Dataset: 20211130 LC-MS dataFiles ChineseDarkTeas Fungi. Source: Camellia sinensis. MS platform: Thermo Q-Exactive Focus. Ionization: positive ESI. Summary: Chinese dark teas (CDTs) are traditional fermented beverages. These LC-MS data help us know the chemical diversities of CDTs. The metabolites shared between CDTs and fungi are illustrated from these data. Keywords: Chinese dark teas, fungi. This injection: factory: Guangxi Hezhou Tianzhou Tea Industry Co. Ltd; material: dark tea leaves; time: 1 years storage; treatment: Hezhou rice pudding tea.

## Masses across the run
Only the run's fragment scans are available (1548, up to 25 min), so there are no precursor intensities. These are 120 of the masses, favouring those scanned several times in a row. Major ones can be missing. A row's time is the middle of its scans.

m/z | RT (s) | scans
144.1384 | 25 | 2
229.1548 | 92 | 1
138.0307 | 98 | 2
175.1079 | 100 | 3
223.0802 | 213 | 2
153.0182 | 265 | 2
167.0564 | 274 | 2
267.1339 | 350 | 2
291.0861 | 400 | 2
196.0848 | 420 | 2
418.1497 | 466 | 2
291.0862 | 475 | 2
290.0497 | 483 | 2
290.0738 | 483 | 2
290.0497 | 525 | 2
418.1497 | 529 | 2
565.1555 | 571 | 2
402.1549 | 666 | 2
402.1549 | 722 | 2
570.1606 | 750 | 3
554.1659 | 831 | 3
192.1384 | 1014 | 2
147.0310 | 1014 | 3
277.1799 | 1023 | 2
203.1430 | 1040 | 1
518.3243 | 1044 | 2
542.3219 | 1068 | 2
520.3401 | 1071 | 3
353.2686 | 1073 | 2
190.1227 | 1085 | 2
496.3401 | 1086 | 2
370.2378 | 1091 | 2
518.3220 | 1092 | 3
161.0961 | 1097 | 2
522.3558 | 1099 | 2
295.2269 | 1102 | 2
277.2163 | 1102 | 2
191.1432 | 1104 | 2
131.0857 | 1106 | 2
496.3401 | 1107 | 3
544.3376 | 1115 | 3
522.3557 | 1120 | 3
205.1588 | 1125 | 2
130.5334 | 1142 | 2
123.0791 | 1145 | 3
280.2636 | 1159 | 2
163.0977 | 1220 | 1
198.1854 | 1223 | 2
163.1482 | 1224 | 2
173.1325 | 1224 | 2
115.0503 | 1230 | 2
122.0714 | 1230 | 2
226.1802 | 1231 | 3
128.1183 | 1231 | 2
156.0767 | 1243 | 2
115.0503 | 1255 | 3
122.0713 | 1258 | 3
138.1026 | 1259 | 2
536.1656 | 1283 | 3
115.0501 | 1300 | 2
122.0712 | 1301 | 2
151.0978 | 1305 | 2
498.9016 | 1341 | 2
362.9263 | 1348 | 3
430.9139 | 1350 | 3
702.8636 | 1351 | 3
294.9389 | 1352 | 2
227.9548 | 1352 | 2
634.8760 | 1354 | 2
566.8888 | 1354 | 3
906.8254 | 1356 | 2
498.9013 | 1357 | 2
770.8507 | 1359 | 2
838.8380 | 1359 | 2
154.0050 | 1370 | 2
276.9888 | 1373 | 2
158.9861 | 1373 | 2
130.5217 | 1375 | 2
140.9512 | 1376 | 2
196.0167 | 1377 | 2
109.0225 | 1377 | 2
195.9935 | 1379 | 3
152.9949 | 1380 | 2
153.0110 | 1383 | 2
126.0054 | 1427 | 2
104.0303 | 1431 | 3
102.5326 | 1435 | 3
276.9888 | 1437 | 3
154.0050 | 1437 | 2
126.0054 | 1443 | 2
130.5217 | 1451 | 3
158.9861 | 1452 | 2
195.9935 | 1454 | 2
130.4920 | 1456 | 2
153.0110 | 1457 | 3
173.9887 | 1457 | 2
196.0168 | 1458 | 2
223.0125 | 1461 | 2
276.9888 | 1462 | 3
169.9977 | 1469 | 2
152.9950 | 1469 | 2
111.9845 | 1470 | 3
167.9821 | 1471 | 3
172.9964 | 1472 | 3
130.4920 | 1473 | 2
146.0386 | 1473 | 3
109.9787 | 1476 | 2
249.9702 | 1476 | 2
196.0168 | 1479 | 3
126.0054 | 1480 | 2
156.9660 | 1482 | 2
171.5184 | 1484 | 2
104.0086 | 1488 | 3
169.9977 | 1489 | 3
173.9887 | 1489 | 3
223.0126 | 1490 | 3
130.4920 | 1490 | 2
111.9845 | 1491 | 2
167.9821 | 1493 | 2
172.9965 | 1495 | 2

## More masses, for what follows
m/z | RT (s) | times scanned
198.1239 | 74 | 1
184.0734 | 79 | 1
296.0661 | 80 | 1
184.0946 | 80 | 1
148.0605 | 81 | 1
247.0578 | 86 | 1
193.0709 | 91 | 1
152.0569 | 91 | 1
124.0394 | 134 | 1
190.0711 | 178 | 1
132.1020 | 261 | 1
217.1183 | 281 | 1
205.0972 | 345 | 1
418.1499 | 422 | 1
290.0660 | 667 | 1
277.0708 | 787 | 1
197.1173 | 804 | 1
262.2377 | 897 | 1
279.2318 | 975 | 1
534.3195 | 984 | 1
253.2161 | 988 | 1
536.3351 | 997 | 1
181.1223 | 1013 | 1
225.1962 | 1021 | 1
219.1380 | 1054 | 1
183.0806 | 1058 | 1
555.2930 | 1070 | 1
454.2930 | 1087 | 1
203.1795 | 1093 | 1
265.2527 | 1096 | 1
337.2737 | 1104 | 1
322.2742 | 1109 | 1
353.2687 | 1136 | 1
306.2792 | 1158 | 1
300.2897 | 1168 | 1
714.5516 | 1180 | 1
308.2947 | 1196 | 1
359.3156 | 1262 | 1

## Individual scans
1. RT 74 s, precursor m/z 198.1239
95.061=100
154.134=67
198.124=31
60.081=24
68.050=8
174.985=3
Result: Likely Hercynine, C[N+](C)(C)C(Cc1cnc[nH]1)C(=O)[O-] (C9H15N3O2, [M+H]+).
Fragment ions:
198.124 C9H16N3O2+ precursor
154.134 C8H16N3+ (CO2 lost)
95.061 C5H7N2+
68.050 C4H6N+
60.081 C3H10N+ protonated trimethylamine
Candidates for C9H15N3O2 [M+H]+, with the chance of each:
Hercynine, C[N+](C)(C)C(Cc1cnc[nH]1)C(=O)[O-] (0.71)
something else (0.29)

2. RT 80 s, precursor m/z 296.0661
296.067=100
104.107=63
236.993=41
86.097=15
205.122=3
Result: Likely Glycero-3-phosphocholine, C[N+](C)(C)CCOP(=O)([O-])OCC(O)CO (C8H20NO6P, [M+K]+). Class: Glycerophospholipids.
Fragment ions:
296.067 C8H20KNO6P+ precursor
236.993 C5H11KO6P+ (*CCOP(=O)([O-])OCC(O)CO)
104.107 C5H14NO+ choline
86.097 C5H12N+
Candidates for C8H20NO6P [M+K]+, with the chance of each:
Glycero-3-phosphocholine, C[N+](C)(C)CCOP(=O)([O-])OCC(O)CO (0.87)
something else (0.13)

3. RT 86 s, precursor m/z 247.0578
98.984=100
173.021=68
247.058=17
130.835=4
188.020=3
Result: Tentatively glycero-3-phospho-(1'-glycerol), O=P(O)(OCC(O)CO)OCC(O)CO (C6H15O8P, [M+H]+).
Fragment ions:
247.058 C6H16O8P+ precursor
173.021 C3H10O6P+ (C3H6O2 lost)
98.984 H4O4P+
Candidates for C6H15O8P [M+H]+, with the chance of each:
glycero-3-phospho-(1'-glycerol), O=P(O)(OCC(O)CO)OCC(O)CO (0.65)
bis(1,3-dihydroxypropan-2-yl) hydrogen phosphate, O=P(O)(OC(CO)CO)OC(CO)CO (0.06)
something else (0.29)

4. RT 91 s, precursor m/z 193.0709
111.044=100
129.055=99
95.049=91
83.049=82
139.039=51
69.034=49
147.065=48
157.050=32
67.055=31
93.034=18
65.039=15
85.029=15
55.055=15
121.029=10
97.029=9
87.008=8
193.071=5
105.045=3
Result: [M+H]+, C7H12O6, O=C(O)C1(O)CC(O)C(O)C(O)C1, Quinic acid [level 2].
Fragment ions:
193.071 C7H13O6+ precursor
157.050 C7H9O4+ (2 H2O lost)
147.065 C6H11O4+ (CH2O2 lost)
139.039 C7H7O3+ (3 H2O lost)
129.055 C6H9O3+ (CH2O2 + H2O lost)
121.029 C7H5O2+
111.044 C6H7O2+
97.029 C5H5O2+
95.049 C6H7O+
93.034 C6H5O+
87.008 C3H3O3+
85.029 C4H5O2+
83.049 C5H7O+
69.034 C4H5O+
67.055 C5H7+
65.039 C5H5+
55.055 C4H7+

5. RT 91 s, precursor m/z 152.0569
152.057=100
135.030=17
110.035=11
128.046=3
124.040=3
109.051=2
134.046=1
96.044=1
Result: Level 2: guanine | C5H5N5O | [M+H]+ | Nc1nc(=O)c2[nH]cnc2[nH]1.
Fragment ions:
152.057 C5H6N5O+ precursor
135.030 C5H3N4O+ (NH3 lost)
134.046 C5H4N5+ (H2O lost)
110.035 C4H4N3O+ (CH2N2 lost)
109.051 C4H5N4+ (HNCO lost)

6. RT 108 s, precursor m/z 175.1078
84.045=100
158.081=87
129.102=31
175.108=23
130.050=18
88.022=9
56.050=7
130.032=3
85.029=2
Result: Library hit: Theanine; C7H14N2O3; [M+H]+; CCN=C(O)CCC(N)C(=O)O. Could also be N-Alpha-Acetyl-Ornithine (CC(=O)NC(CCCN)C(=O)O).
Fragment ions:
175.108 C7H15N2O3+ precursor
158.081 C7H12NO3+ (NH3 lost)
130.050 C5H8NO3+ (C2H7N lost)
129.102 C6H13N2O+ (CH2O2 lost)
84.045 C4H6NO+ (C3H9NO2 lost)

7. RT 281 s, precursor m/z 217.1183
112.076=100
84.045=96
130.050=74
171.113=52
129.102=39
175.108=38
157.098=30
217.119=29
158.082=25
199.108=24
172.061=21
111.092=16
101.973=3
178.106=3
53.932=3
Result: Tentatively N-acetyltheanine, CCNC(=O)CCC(NC(C)=O)C(=O)O (C9H16N2O4, [M+H]+). Class: Carboxylic acids and derivatives.
Fragment ions:
217.119 C9H17N2O4+ precursor
199.108 C9H15N2O3+ (H2O lost)
175.108 C7H15N2O3+ (C2H2O lost)
172.061 C7H10NO4+ (C2H7N lost)
171.113 C8H15N2O2+ (CH2O2 lost)
158.082 C7H12NO3+ (C2H5NO lost)
157.098 C7H13N2O2+ (C2H4O2 lost)
130.050 C5H8NO3+ (C4H9NO lost)
129.102 C6H13N2O+ (C3H4O3 lost)
112.076 C6H10NO+
111.092 C6H11N2+
84.045 C4H6NO+
Candidates for C9H16N2O4 [M+H]+, with the chance of each:
N-acetyltheanine, CCNC(=O)CCC(NC(C)=O)C(=O)O (0.54)
something else (0.46)

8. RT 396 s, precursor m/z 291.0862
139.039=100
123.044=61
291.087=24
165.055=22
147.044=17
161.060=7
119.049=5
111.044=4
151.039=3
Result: [M+H]+, C15H14O6, c1(O)cc(O)c2c(c1)OC(c1ccc(O)c(O)c1)C(O)C2, epicatechin [level 2] Ambiguous: 3`,4,4`,5,7-Pentahydroxyflavan (Oc1cc(O)c2c(c1)OC(c1ccc(O)c(O)c1)CC2O) fits too.
Fragment ions:
291.087 C15H15O6+ precursor
165.055 C9H9O3+
161.060 C10H9O2+
151.039 C8H7O3+
147.044 C9H7O2+
139.039 C7H7O3+
123.044 C7H7O2+
119.049 C8H7O+
111.044 C6H7O2+

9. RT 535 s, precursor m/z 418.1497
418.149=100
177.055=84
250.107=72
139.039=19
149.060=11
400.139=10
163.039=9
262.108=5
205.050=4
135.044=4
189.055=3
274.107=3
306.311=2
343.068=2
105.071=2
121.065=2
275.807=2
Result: Tentative: N-ethyl-2-pyrrolidinone substituted flavan-3-ols (three hydroxy groups on B-ring) (C21H23NO8, [M+H]+), CCN1C(=O)CCC1c1c(O)cc(O)c2c1OC(c1cc(O)c(O)c(O)c1)C(O)C2, or a close isomer.
Fragment ions:
418.149 C21H24NO8+ precursor
250.107 C13H16NO4+
205.050 C11H9O4+
189.055 C11H9O3+
177.055 C10H9O3+
163.039 C9H7O3+
139.039 C7H7O3+
135.044 C8H7O2+

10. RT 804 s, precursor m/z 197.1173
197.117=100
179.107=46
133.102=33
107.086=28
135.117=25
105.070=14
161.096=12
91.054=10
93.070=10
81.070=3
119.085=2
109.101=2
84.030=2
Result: [M+H]+ of Loliolide (C11H16O3); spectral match. CC1(C)CC(O)CC2(C)OC(=O)C=C12.
Fragment ions:
197.117 C11H17O3+ precursor
179.107 C11H15O2+ (H2O lost)
161.096 C11H13O+ (2 H2O lost)
135.117 C10H15+ (CH2O3 lost)
133.102 C10H13+ (CH2O2 + H2O lost)
119.085 C9H11+ (C2H6O3 lost)
109.101 C8H13+ (C3H4O3 lost)
107.086 C8H11+ (C3H6O3 lost)
105.070 C8H9+ (C3H8O3 lost)
93.070 C7H9+
91.054 C7H7+
81.070 C6H9+

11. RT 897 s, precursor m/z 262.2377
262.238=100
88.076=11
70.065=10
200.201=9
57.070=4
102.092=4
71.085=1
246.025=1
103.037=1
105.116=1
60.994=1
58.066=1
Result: Tentatively 2-[2-(2-hydroxyethoxy)ethyl-octylamino]ethanol, CCCCCCCCN(CCO)CCOCCO (C14H31NO3, [M+H]+).
Fragment ions:
262.238 C14H32NO3+ precursor
200.201 C12H26NO+ (C2H6O2 lost)
102.092 C5H12NO+
88.076 C4H10NO+
71.085 C5H11+
70.065 C4H8N+
58.066 C3H8N+
57.070 C4H9+
Candidates for C14H31NO3 [M+H]+, with the chance of each:
2-[2-(2-hydroxyethoxy)ethyl-octylamino]ethanol, CCCCCCCCN(CCO)CCOCCO (0.68)
something else (0.32)

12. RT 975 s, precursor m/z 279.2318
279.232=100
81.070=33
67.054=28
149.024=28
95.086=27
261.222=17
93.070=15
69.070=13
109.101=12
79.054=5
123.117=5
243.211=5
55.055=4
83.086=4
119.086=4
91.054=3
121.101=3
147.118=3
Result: A weak lead: FA 18:2;O, C18H32O3, [M+H-H2O]+.
Fragment ions:
279.232 C18H31O2+ precursor
261.222 C18H29O+ (H2O lost)
243.211 C18H27+ (2 H2O lost)
147.118 C11H15+
123.117 C9H15+
121.101 C9H13+
119.086 C9H11+
109.101 C8H13+
95.086 C7H11+
93.070 C7H9+
91.054 C7H7+
83.086 C6H11+
81.070 C6H9+
79.054 C6H7+
69.070 C5H9+
67.054 C5H7+
55.055 C4H7+

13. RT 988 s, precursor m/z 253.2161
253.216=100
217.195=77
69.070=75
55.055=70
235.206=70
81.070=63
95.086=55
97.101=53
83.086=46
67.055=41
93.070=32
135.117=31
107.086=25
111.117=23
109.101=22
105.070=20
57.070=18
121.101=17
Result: A weak lead: FA 16:1;O, C16H30O3, [M+H-H2O]+.
Fragment ions:
253.216 C16H29O2+ precursor
235.206 C16H27O+ (H2O lost)
217.195 C16H25+ (2 H2O lost)
135.117 C10H15+
121.101 C9H13+
111.117 C8H15+
109.101 C8H13+
107.086 C8H11+
105.070 C8H9+
97.101 C7H13+
95.086 C7H11+
93.070 C7H9+
83.086 C6H11+
81.070 C6H9+
69.070 C5H9+
67.055 C5H7+
57.070 C4H9+
55.055 C4H7+

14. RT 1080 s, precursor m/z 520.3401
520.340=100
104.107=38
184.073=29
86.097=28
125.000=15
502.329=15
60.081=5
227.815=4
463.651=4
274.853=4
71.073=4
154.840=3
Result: Level 3: LPC 18:2 | C26H50NO7P | [M+H]+.
Fragment ions:
520.340 C26H51NO7P+ precursor
502.329 C26H49NO6P+ (H2O lost)
184.073 C5H15NO4P+
125.000 C2H6O4P+
104.107 C5H14NO+
86.097 C5H12N+
60.081 C3H10N+

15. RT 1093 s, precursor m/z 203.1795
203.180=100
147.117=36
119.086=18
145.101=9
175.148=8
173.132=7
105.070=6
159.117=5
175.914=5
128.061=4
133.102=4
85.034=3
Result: Tentatively 2,6-di-tert-butyl-4-methylphenol, Cc1cc(C(C)(C)C)c(O)c(C(C)(C)C)c1 (C15H24O, [M+H-H2O]+).
Fragment ions:
203.180 C15H23+ precursor
175.148 C13H19+ (C2H4 lost)
173.132 C13H17+ (C2H6 lost)
159.117 C12H15+ (C3H8 lost)
147.117 C11H15+ (C4H8 lost)
145.101 C11H13+ (C4H10 lost)
133.102 C10H13+ (C5H10 lost)
119.086 C9H11+ (C6H12 lost)
105.070 C8H9+ (C7H14 lost)
Candidates for C15H24O [M+H-H2O]+, with the chance of each:
2,6-di-tert-butyl-4-methylphenol, Cc1cc(C(C)(C)C)c(O)c(C(C)(C)C)c1 (0.56)
something else (0.44)

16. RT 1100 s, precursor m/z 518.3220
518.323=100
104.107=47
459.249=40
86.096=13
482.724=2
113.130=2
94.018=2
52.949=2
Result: Likely the lipid LPC 16:0 (C24H50NO7P, [M+Na]+).
Fragment ions:
518.323 C24H50NNaO7P+ precursor
459.249 C21H41NaO7P+ (C3H9N lost)
104.107 C5H14NO+
86.096 C5H12N+

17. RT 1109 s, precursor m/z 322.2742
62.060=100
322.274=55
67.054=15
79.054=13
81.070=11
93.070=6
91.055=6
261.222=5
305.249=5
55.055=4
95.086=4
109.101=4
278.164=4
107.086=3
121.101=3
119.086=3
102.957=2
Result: A weak lead: NAE 18:3, C20H35NO2, [M+H]+.
Fragment ions:
322.274 C20H36NO2+ precursor
261.222 C18H29O+ (C2H7NO lost)
93.070 C7H9+
91.055 C7H7+
81.070 C6H9+
79.054 C6H7+
67.054 C5H7+
62.060 C2H8NO+
55.055 C4H7+

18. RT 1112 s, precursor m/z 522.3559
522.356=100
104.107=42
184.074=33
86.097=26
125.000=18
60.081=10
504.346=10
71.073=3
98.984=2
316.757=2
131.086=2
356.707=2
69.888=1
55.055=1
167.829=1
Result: Level 3: LPC 18:1 | C26H52NO7P | [M+H]+.
Fragment ions:
522.356 C26H53NO7P+ precursor
504.346 C26H51NO6P+ (H2O lost)
184.074 C5H15NO4P+
125.000 C2H6O4P+
104.107 C5H14NO+
98.984 H4O4P+
86.097 C5H12N+
60.081 C3H10N+

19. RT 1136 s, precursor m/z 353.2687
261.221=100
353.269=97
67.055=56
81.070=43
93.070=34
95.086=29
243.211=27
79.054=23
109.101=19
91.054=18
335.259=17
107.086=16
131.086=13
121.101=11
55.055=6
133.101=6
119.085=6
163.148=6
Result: [M+H]+ of MG 18:3, C21H36O4.
Fragment ions:
353.269 C21H37O4+ precursor
335.259 C21H35O3+ (H2O lost)
261.221 C18H29O+ (C3H8O3 lost)
243.211 C18H27+
163.148 C12H19+
133.101 C10H13+
131.086 C10H11+
121.101 C9H13+
119.085 C9H11+
109.101 C8H13+
107.086 C8H11+
95.086 C7H11+
93.070 C7H9+
91.054 C7H7+
81.070 C6H9+
79.054 C6H7+
67.055 C5H7+
55.055 C4H7+

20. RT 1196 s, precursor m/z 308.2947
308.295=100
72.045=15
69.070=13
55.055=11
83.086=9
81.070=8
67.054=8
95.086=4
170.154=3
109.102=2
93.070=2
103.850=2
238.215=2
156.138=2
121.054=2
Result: A weak lead: FA 18:2 amide of dimethylamine, C20H37NO, [M+H]+.
Fragment ions:
308.295 C20H38NO+ precursor
170.154 C10H20NO+
156.138 C9H18NO+
109.102 C8H13+
95.086 C7H11+
93.070 C7H9+
83.086 C6H11+
81.070 C6H9+
72.045 C3H6NO+
69.070 C5H9+
67.054 C5H7+
55.055 C4H7+

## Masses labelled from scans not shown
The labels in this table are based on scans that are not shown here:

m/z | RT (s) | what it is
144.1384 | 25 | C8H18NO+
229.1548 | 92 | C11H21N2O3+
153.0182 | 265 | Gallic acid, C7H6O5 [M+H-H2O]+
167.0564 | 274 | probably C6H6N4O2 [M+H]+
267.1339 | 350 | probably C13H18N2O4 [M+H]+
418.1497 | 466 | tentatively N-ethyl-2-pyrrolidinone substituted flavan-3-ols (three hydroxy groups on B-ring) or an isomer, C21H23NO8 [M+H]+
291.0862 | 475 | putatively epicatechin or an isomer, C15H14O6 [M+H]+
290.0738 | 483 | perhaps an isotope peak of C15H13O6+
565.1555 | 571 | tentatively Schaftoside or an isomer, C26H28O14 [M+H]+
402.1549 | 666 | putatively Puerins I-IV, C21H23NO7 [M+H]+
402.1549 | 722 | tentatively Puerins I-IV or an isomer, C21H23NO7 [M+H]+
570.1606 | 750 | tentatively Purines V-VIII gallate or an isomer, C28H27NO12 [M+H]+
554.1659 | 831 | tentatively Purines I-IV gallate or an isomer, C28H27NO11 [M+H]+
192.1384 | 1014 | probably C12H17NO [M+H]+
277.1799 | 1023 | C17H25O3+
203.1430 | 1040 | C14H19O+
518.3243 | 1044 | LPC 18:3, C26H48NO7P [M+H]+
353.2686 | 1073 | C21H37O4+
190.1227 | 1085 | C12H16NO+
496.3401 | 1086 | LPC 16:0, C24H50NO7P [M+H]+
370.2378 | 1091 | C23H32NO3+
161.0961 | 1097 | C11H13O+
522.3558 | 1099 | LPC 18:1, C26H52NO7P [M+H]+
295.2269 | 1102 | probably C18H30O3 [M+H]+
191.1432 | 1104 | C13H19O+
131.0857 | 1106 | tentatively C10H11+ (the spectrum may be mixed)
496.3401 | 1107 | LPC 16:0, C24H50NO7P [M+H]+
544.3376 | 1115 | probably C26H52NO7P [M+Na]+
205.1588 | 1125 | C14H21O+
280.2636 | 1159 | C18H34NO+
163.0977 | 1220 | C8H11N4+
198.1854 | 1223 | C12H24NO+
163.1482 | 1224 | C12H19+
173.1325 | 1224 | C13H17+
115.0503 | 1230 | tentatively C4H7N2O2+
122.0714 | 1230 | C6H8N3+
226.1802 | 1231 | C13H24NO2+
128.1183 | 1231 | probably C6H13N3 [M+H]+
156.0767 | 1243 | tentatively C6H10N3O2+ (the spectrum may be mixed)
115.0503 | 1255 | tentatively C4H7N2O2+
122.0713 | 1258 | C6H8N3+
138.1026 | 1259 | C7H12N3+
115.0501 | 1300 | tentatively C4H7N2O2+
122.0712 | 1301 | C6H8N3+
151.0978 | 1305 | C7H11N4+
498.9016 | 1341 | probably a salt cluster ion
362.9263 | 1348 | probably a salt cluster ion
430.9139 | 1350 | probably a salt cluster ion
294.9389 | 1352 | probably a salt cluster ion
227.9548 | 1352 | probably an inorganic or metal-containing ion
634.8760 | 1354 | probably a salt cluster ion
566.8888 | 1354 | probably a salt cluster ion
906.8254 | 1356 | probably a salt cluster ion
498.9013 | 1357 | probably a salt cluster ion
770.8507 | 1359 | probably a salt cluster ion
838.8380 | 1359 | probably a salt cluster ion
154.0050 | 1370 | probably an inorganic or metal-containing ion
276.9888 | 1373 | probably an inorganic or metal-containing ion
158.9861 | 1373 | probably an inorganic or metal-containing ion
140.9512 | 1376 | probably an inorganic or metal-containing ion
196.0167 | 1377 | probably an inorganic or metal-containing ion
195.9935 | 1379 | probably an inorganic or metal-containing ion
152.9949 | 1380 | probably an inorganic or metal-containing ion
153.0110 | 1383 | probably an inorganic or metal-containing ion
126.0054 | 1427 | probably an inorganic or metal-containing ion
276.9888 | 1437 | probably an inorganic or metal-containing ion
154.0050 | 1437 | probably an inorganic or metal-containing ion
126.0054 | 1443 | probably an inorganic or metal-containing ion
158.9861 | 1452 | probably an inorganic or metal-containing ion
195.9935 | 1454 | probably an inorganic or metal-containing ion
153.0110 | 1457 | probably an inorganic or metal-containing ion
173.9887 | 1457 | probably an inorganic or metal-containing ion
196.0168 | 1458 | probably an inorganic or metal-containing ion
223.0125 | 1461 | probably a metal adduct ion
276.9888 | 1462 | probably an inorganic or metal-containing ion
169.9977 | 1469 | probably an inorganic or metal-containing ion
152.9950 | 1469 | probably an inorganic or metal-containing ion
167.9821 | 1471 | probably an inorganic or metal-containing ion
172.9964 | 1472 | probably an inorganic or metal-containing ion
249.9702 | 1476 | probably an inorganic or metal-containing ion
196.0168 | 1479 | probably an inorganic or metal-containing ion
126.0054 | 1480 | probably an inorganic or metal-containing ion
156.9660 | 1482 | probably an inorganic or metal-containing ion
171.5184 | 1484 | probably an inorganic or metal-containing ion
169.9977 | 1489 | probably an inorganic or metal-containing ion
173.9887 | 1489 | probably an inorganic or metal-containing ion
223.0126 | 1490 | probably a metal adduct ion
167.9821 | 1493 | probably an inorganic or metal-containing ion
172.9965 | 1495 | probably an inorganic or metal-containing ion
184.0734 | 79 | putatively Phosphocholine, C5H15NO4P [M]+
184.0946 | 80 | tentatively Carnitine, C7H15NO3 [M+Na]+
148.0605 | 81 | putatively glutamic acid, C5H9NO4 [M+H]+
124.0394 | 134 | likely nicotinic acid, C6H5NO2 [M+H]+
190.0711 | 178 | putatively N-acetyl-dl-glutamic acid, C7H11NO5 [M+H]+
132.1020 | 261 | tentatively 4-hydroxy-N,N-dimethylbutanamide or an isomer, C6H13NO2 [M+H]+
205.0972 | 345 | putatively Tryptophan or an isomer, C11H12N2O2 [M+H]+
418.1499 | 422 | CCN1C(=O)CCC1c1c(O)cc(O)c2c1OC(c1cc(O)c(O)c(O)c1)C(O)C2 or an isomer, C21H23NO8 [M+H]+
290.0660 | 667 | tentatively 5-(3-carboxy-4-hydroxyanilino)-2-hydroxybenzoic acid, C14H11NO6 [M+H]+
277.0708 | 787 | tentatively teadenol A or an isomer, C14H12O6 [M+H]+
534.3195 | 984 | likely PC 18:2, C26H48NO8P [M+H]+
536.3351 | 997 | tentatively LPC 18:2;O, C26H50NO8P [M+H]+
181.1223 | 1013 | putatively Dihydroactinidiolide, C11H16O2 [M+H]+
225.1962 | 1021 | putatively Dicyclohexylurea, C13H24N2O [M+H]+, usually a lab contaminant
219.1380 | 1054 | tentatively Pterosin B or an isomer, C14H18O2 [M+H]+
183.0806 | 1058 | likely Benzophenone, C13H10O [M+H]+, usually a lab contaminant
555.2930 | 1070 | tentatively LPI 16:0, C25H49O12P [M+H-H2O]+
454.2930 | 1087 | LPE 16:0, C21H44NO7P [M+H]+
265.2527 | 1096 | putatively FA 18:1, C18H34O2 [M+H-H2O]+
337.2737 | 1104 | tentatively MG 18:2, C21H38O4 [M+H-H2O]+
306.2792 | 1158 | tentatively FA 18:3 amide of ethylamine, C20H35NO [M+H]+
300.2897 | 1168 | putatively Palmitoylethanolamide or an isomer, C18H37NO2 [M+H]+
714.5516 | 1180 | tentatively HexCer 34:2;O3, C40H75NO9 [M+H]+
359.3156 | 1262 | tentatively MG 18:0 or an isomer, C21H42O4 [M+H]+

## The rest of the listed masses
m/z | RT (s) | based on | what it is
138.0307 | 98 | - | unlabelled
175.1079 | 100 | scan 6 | putatively Theanine or an isomer, C7H14N2O3 [M+H]+
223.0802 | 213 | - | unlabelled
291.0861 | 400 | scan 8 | putatively epicatechin or an isomer, C15H14O6 [M+H]+
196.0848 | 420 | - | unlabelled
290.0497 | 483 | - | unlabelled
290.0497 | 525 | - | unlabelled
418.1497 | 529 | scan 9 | tentatively N-ethyl-2-pyrrolidinone substituted flavan-3-ols (three hydroxy groups on B-ring) or an isomer, C21H23NO8 [M+H]+
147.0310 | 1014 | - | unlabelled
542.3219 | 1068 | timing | probably [M+Na]+ of the molecule that gives 520.3401 (LPC 18:2)
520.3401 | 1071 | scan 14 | LPC 18:2, C26H50NO7P [M+H]+
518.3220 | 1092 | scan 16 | likely LPC 16:0, C24H50NO7P [M+Na]+
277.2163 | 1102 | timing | probably [M+H-H2O]+ of the molecule that gives 295.2269 (C18H30O3)
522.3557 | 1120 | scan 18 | LPC 18:1, C26H52NO7P [M+H]+
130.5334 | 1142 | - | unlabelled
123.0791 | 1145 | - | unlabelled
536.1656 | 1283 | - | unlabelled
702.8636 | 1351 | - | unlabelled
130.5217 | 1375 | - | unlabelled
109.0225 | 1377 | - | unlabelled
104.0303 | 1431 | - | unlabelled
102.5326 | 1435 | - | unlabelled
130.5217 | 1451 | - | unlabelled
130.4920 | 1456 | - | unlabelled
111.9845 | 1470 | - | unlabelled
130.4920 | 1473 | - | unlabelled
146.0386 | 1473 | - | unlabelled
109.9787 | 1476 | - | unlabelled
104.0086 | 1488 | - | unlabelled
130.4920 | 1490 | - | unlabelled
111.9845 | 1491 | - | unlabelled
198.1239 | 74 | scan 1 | likely Hercynine, C9H15N3O2 [M+H]+
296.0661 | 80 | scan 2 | likely Glycero-3-phosphocholine, C8H20NO6P [M+K]+
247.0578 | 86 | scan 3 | tentatively glycero-3-phospho-(1'-glycerol), C6H15O8P [M+H]+
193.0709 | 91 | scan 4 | putatively Quinic acid, C7H12O6 [M+H]+
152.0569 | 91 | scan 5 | putatively guanine, C5H5N5O [M+H]+
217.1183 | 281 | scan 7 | tentatively N-acetyltheanine, C9H16N2O4 [M+H]+
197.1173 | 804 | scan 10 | putatively Loliolide, C11H16O3 [M+H]+
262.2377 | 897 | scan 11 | tentatively 2-[2-(2-hydroxyethoxy)ethyl-octylamino]ethanol, C14H31NO3 [M+H]+, usually a lab contaminant
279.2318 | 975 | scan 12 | tentatively FA 18:2;O, C18H32O3 [M+H-H2O]+
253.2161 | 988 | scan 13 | tentatively FA 16:1;O, C16H30O3 [M+H-H2O]+
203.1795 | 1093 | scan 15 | tentatively 2,6-di-tert-butyl-4-methylphenol, C15H24O [M+H-H2O]+, usually a lab contaminant
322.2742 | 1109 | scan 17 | tentatively NAE 18:3, C20H35NO2 [M+H]+
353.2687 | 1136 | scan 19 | MG 18:3, C21H36O4 [M+H]+
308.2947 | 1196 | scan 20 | tentatively FA 18:2 amide of dimethylamine, C20H37NO [M+H]+

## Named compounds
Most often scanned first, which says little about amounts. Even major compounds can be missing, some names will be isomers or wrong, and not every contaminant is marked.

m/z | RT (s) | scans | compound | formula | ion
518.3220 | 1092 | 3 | likely LPC 16:0 | C24H50NO7P | [M+Na]+
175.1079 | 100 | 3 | putatively Theanine or an isomer | C7H14N2O3 | [M+H]+
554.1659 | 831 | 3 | tentatively Purines I-IV gallate or an isomer | C28H27NO11 | [M+H]+
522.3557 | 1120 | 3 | LPC 18:1 | C26H52NO7P | [M+H]+
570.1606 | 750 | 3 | tentatively Purines V-VIII gallate or an isomer | C28H27NO12 | [M+H]+
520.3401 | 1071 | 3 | LPC 18:2 | C26H50NO7P | [M+H]+
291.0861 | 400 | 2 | putatively epicatechin or an isomer | C15H14O6 | [M+H]+
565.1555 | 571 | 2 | tentatively Schaftoside or an isomer | C26H28O14 | [M+H]+
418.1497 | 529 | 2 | tentatively N-ethyl-2-pyrrolidinone substituted flavan-3-ols (three hydroxy groups on B-ring) or an isomer | C21H23NO8 | [M+H]+
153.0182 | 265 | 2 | Gallic acid | C7H6O5 | [M+H-H2O]+
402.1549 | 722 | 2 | tentatively Puerins I-IV or an isomer | C21H23NO7 | [M+H]+
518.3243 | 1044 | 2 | LPC 18:3 | C26H48NO7P | [M+H]+
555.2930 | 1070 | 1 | tentatively LPI 16:0 | C25H49O12P | [M+H-H2O]+
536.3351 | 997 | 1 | tentatively LPC 18:2;O | C26H50NO8P | [M+H]+
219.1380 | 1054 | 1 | tentatively Pterosin B or an isomer | C14H18O2 | [M+H]+
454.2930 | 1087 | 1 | LPE 16:0 | C21H44NO7P | [M+H]+
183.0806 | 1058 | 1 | likely Benzophenone, usually a lab contaminant | C13H10O | [M+H]+
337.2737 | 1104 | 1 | tentatively MG 18:2 | C21H38O4 | [M+H-H2O]+
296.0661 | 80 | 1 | likely Glycero-3-phosphocholine | C8H20NO6P | [M+K]+
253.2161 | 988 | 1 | tentatively FA 16:1;O | C16H30O3 | [M+H-H2O]+
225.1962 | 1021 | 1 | putatively Dicyclohexylurea, usually a lab contaminant | C13H24N2O | [M+H]+
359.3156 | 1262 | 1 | tentatively MG 18:0 or an isomer | C21H42O4 | [M+H]+
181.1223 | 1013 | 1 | putatively Dihydroactinidiolide | C11H16O2 | [M+H]+
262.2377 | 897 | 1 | tentatively 2-[2-(2-hydroxyethoxy)ethyl-octylamino]ethanol, usually a lab contaminant | C14H31NO3 | [M+H]+
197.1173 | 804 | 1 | putatively Loliolide | C11H16O3 | [M+H]+
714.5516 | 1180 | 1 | tentatively HexCer 34:2;O3 | C40H75NO9 | [M+H]+
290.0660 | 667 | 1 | tentatively 5-(3-carboxy-4-hydroxyanilino)-2-hydroxybenzoic acid | C14H11NO6 | [M+H]+
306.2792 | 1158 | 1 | tentatively FA 18:3 amide of ethylamine | C20H35NO | [M+H]+
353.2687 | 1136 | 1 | MG 18:3 | C21H36O4 | [M+H]+
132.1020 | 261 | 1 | tentatively 4-hydroxy-N,N-dimethylbutanamide or an isomer | C6H13NO2 | [M+H]+
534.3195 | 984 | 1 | likely PC 18:2 | C26H48NO8P | [M+H]+
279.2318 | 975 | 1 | tentatively FA 18:2;O | C18H32O3 | [M+H-H2O]+
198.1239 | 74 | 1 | likely Hercynine | C9H15N3O2 | [M+H]+
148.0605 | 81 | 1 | putatively glutamic acid | C5H9NO4 | [M+H]+
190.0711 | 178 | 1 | putatively N-acetyl-dl-glutamic acid | C7H11NO5 | [M+H]+
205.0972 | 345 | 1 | putatively Tryptophan or an isomer | C11H12N2O2 | [M+H]+
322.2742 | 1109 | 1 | tentatively NAE 18:3 | C20H35NO2 | [M+H]+
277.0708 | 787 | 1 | tentatively teadenol A or an isomer | C14H12O6 | [M+H]+
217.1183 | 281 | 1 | tentatively N-acetyltheanine | C9H16N2O4 | [M+H]+
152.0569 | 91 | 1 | putatively guanine | C5H5N5O | [M+H]+
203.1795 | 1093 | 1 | tentatively 2,6-di-tert-butyl-4-methylphenol, usually a lab contaminant | C15H24O | [M+H-H2O]+
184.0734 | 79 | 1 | putatively Phosphocholine | C5H15NO4P | [M]+
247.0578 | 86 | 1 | tentatively glycero-3-phospho-(1'-glycerol) | C6H15O8P | [M+H]+
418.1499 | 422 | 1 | CCN1C(=O)CCC1c1c(O)cc(O)c2c1OC(c1cc(O)c(O)c(O)c1)C(O)C2 or an isomer | C21H23NO8 | [M+H]+
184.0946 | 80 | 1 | tentatively Carnitine | C7H15NO3 | [M+Na]+
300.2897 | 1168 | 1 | putatively Palmitoylethanolamide or an isomer | C18H37NO2 | [M+H]+
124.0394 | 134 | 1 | likely nicotinic acid | C6H5NO2 | [M+H]+
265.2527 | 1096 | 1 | putatively FA 18:1 | C18H34O2 | [M+H-H2O]+
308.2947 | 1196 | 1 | tentatively FA 18:2 amide of dimethylamine | C20H37NO | [M+H]+
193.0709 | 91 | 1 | putatively Quinic acid | C7H12O6 | [M+H]+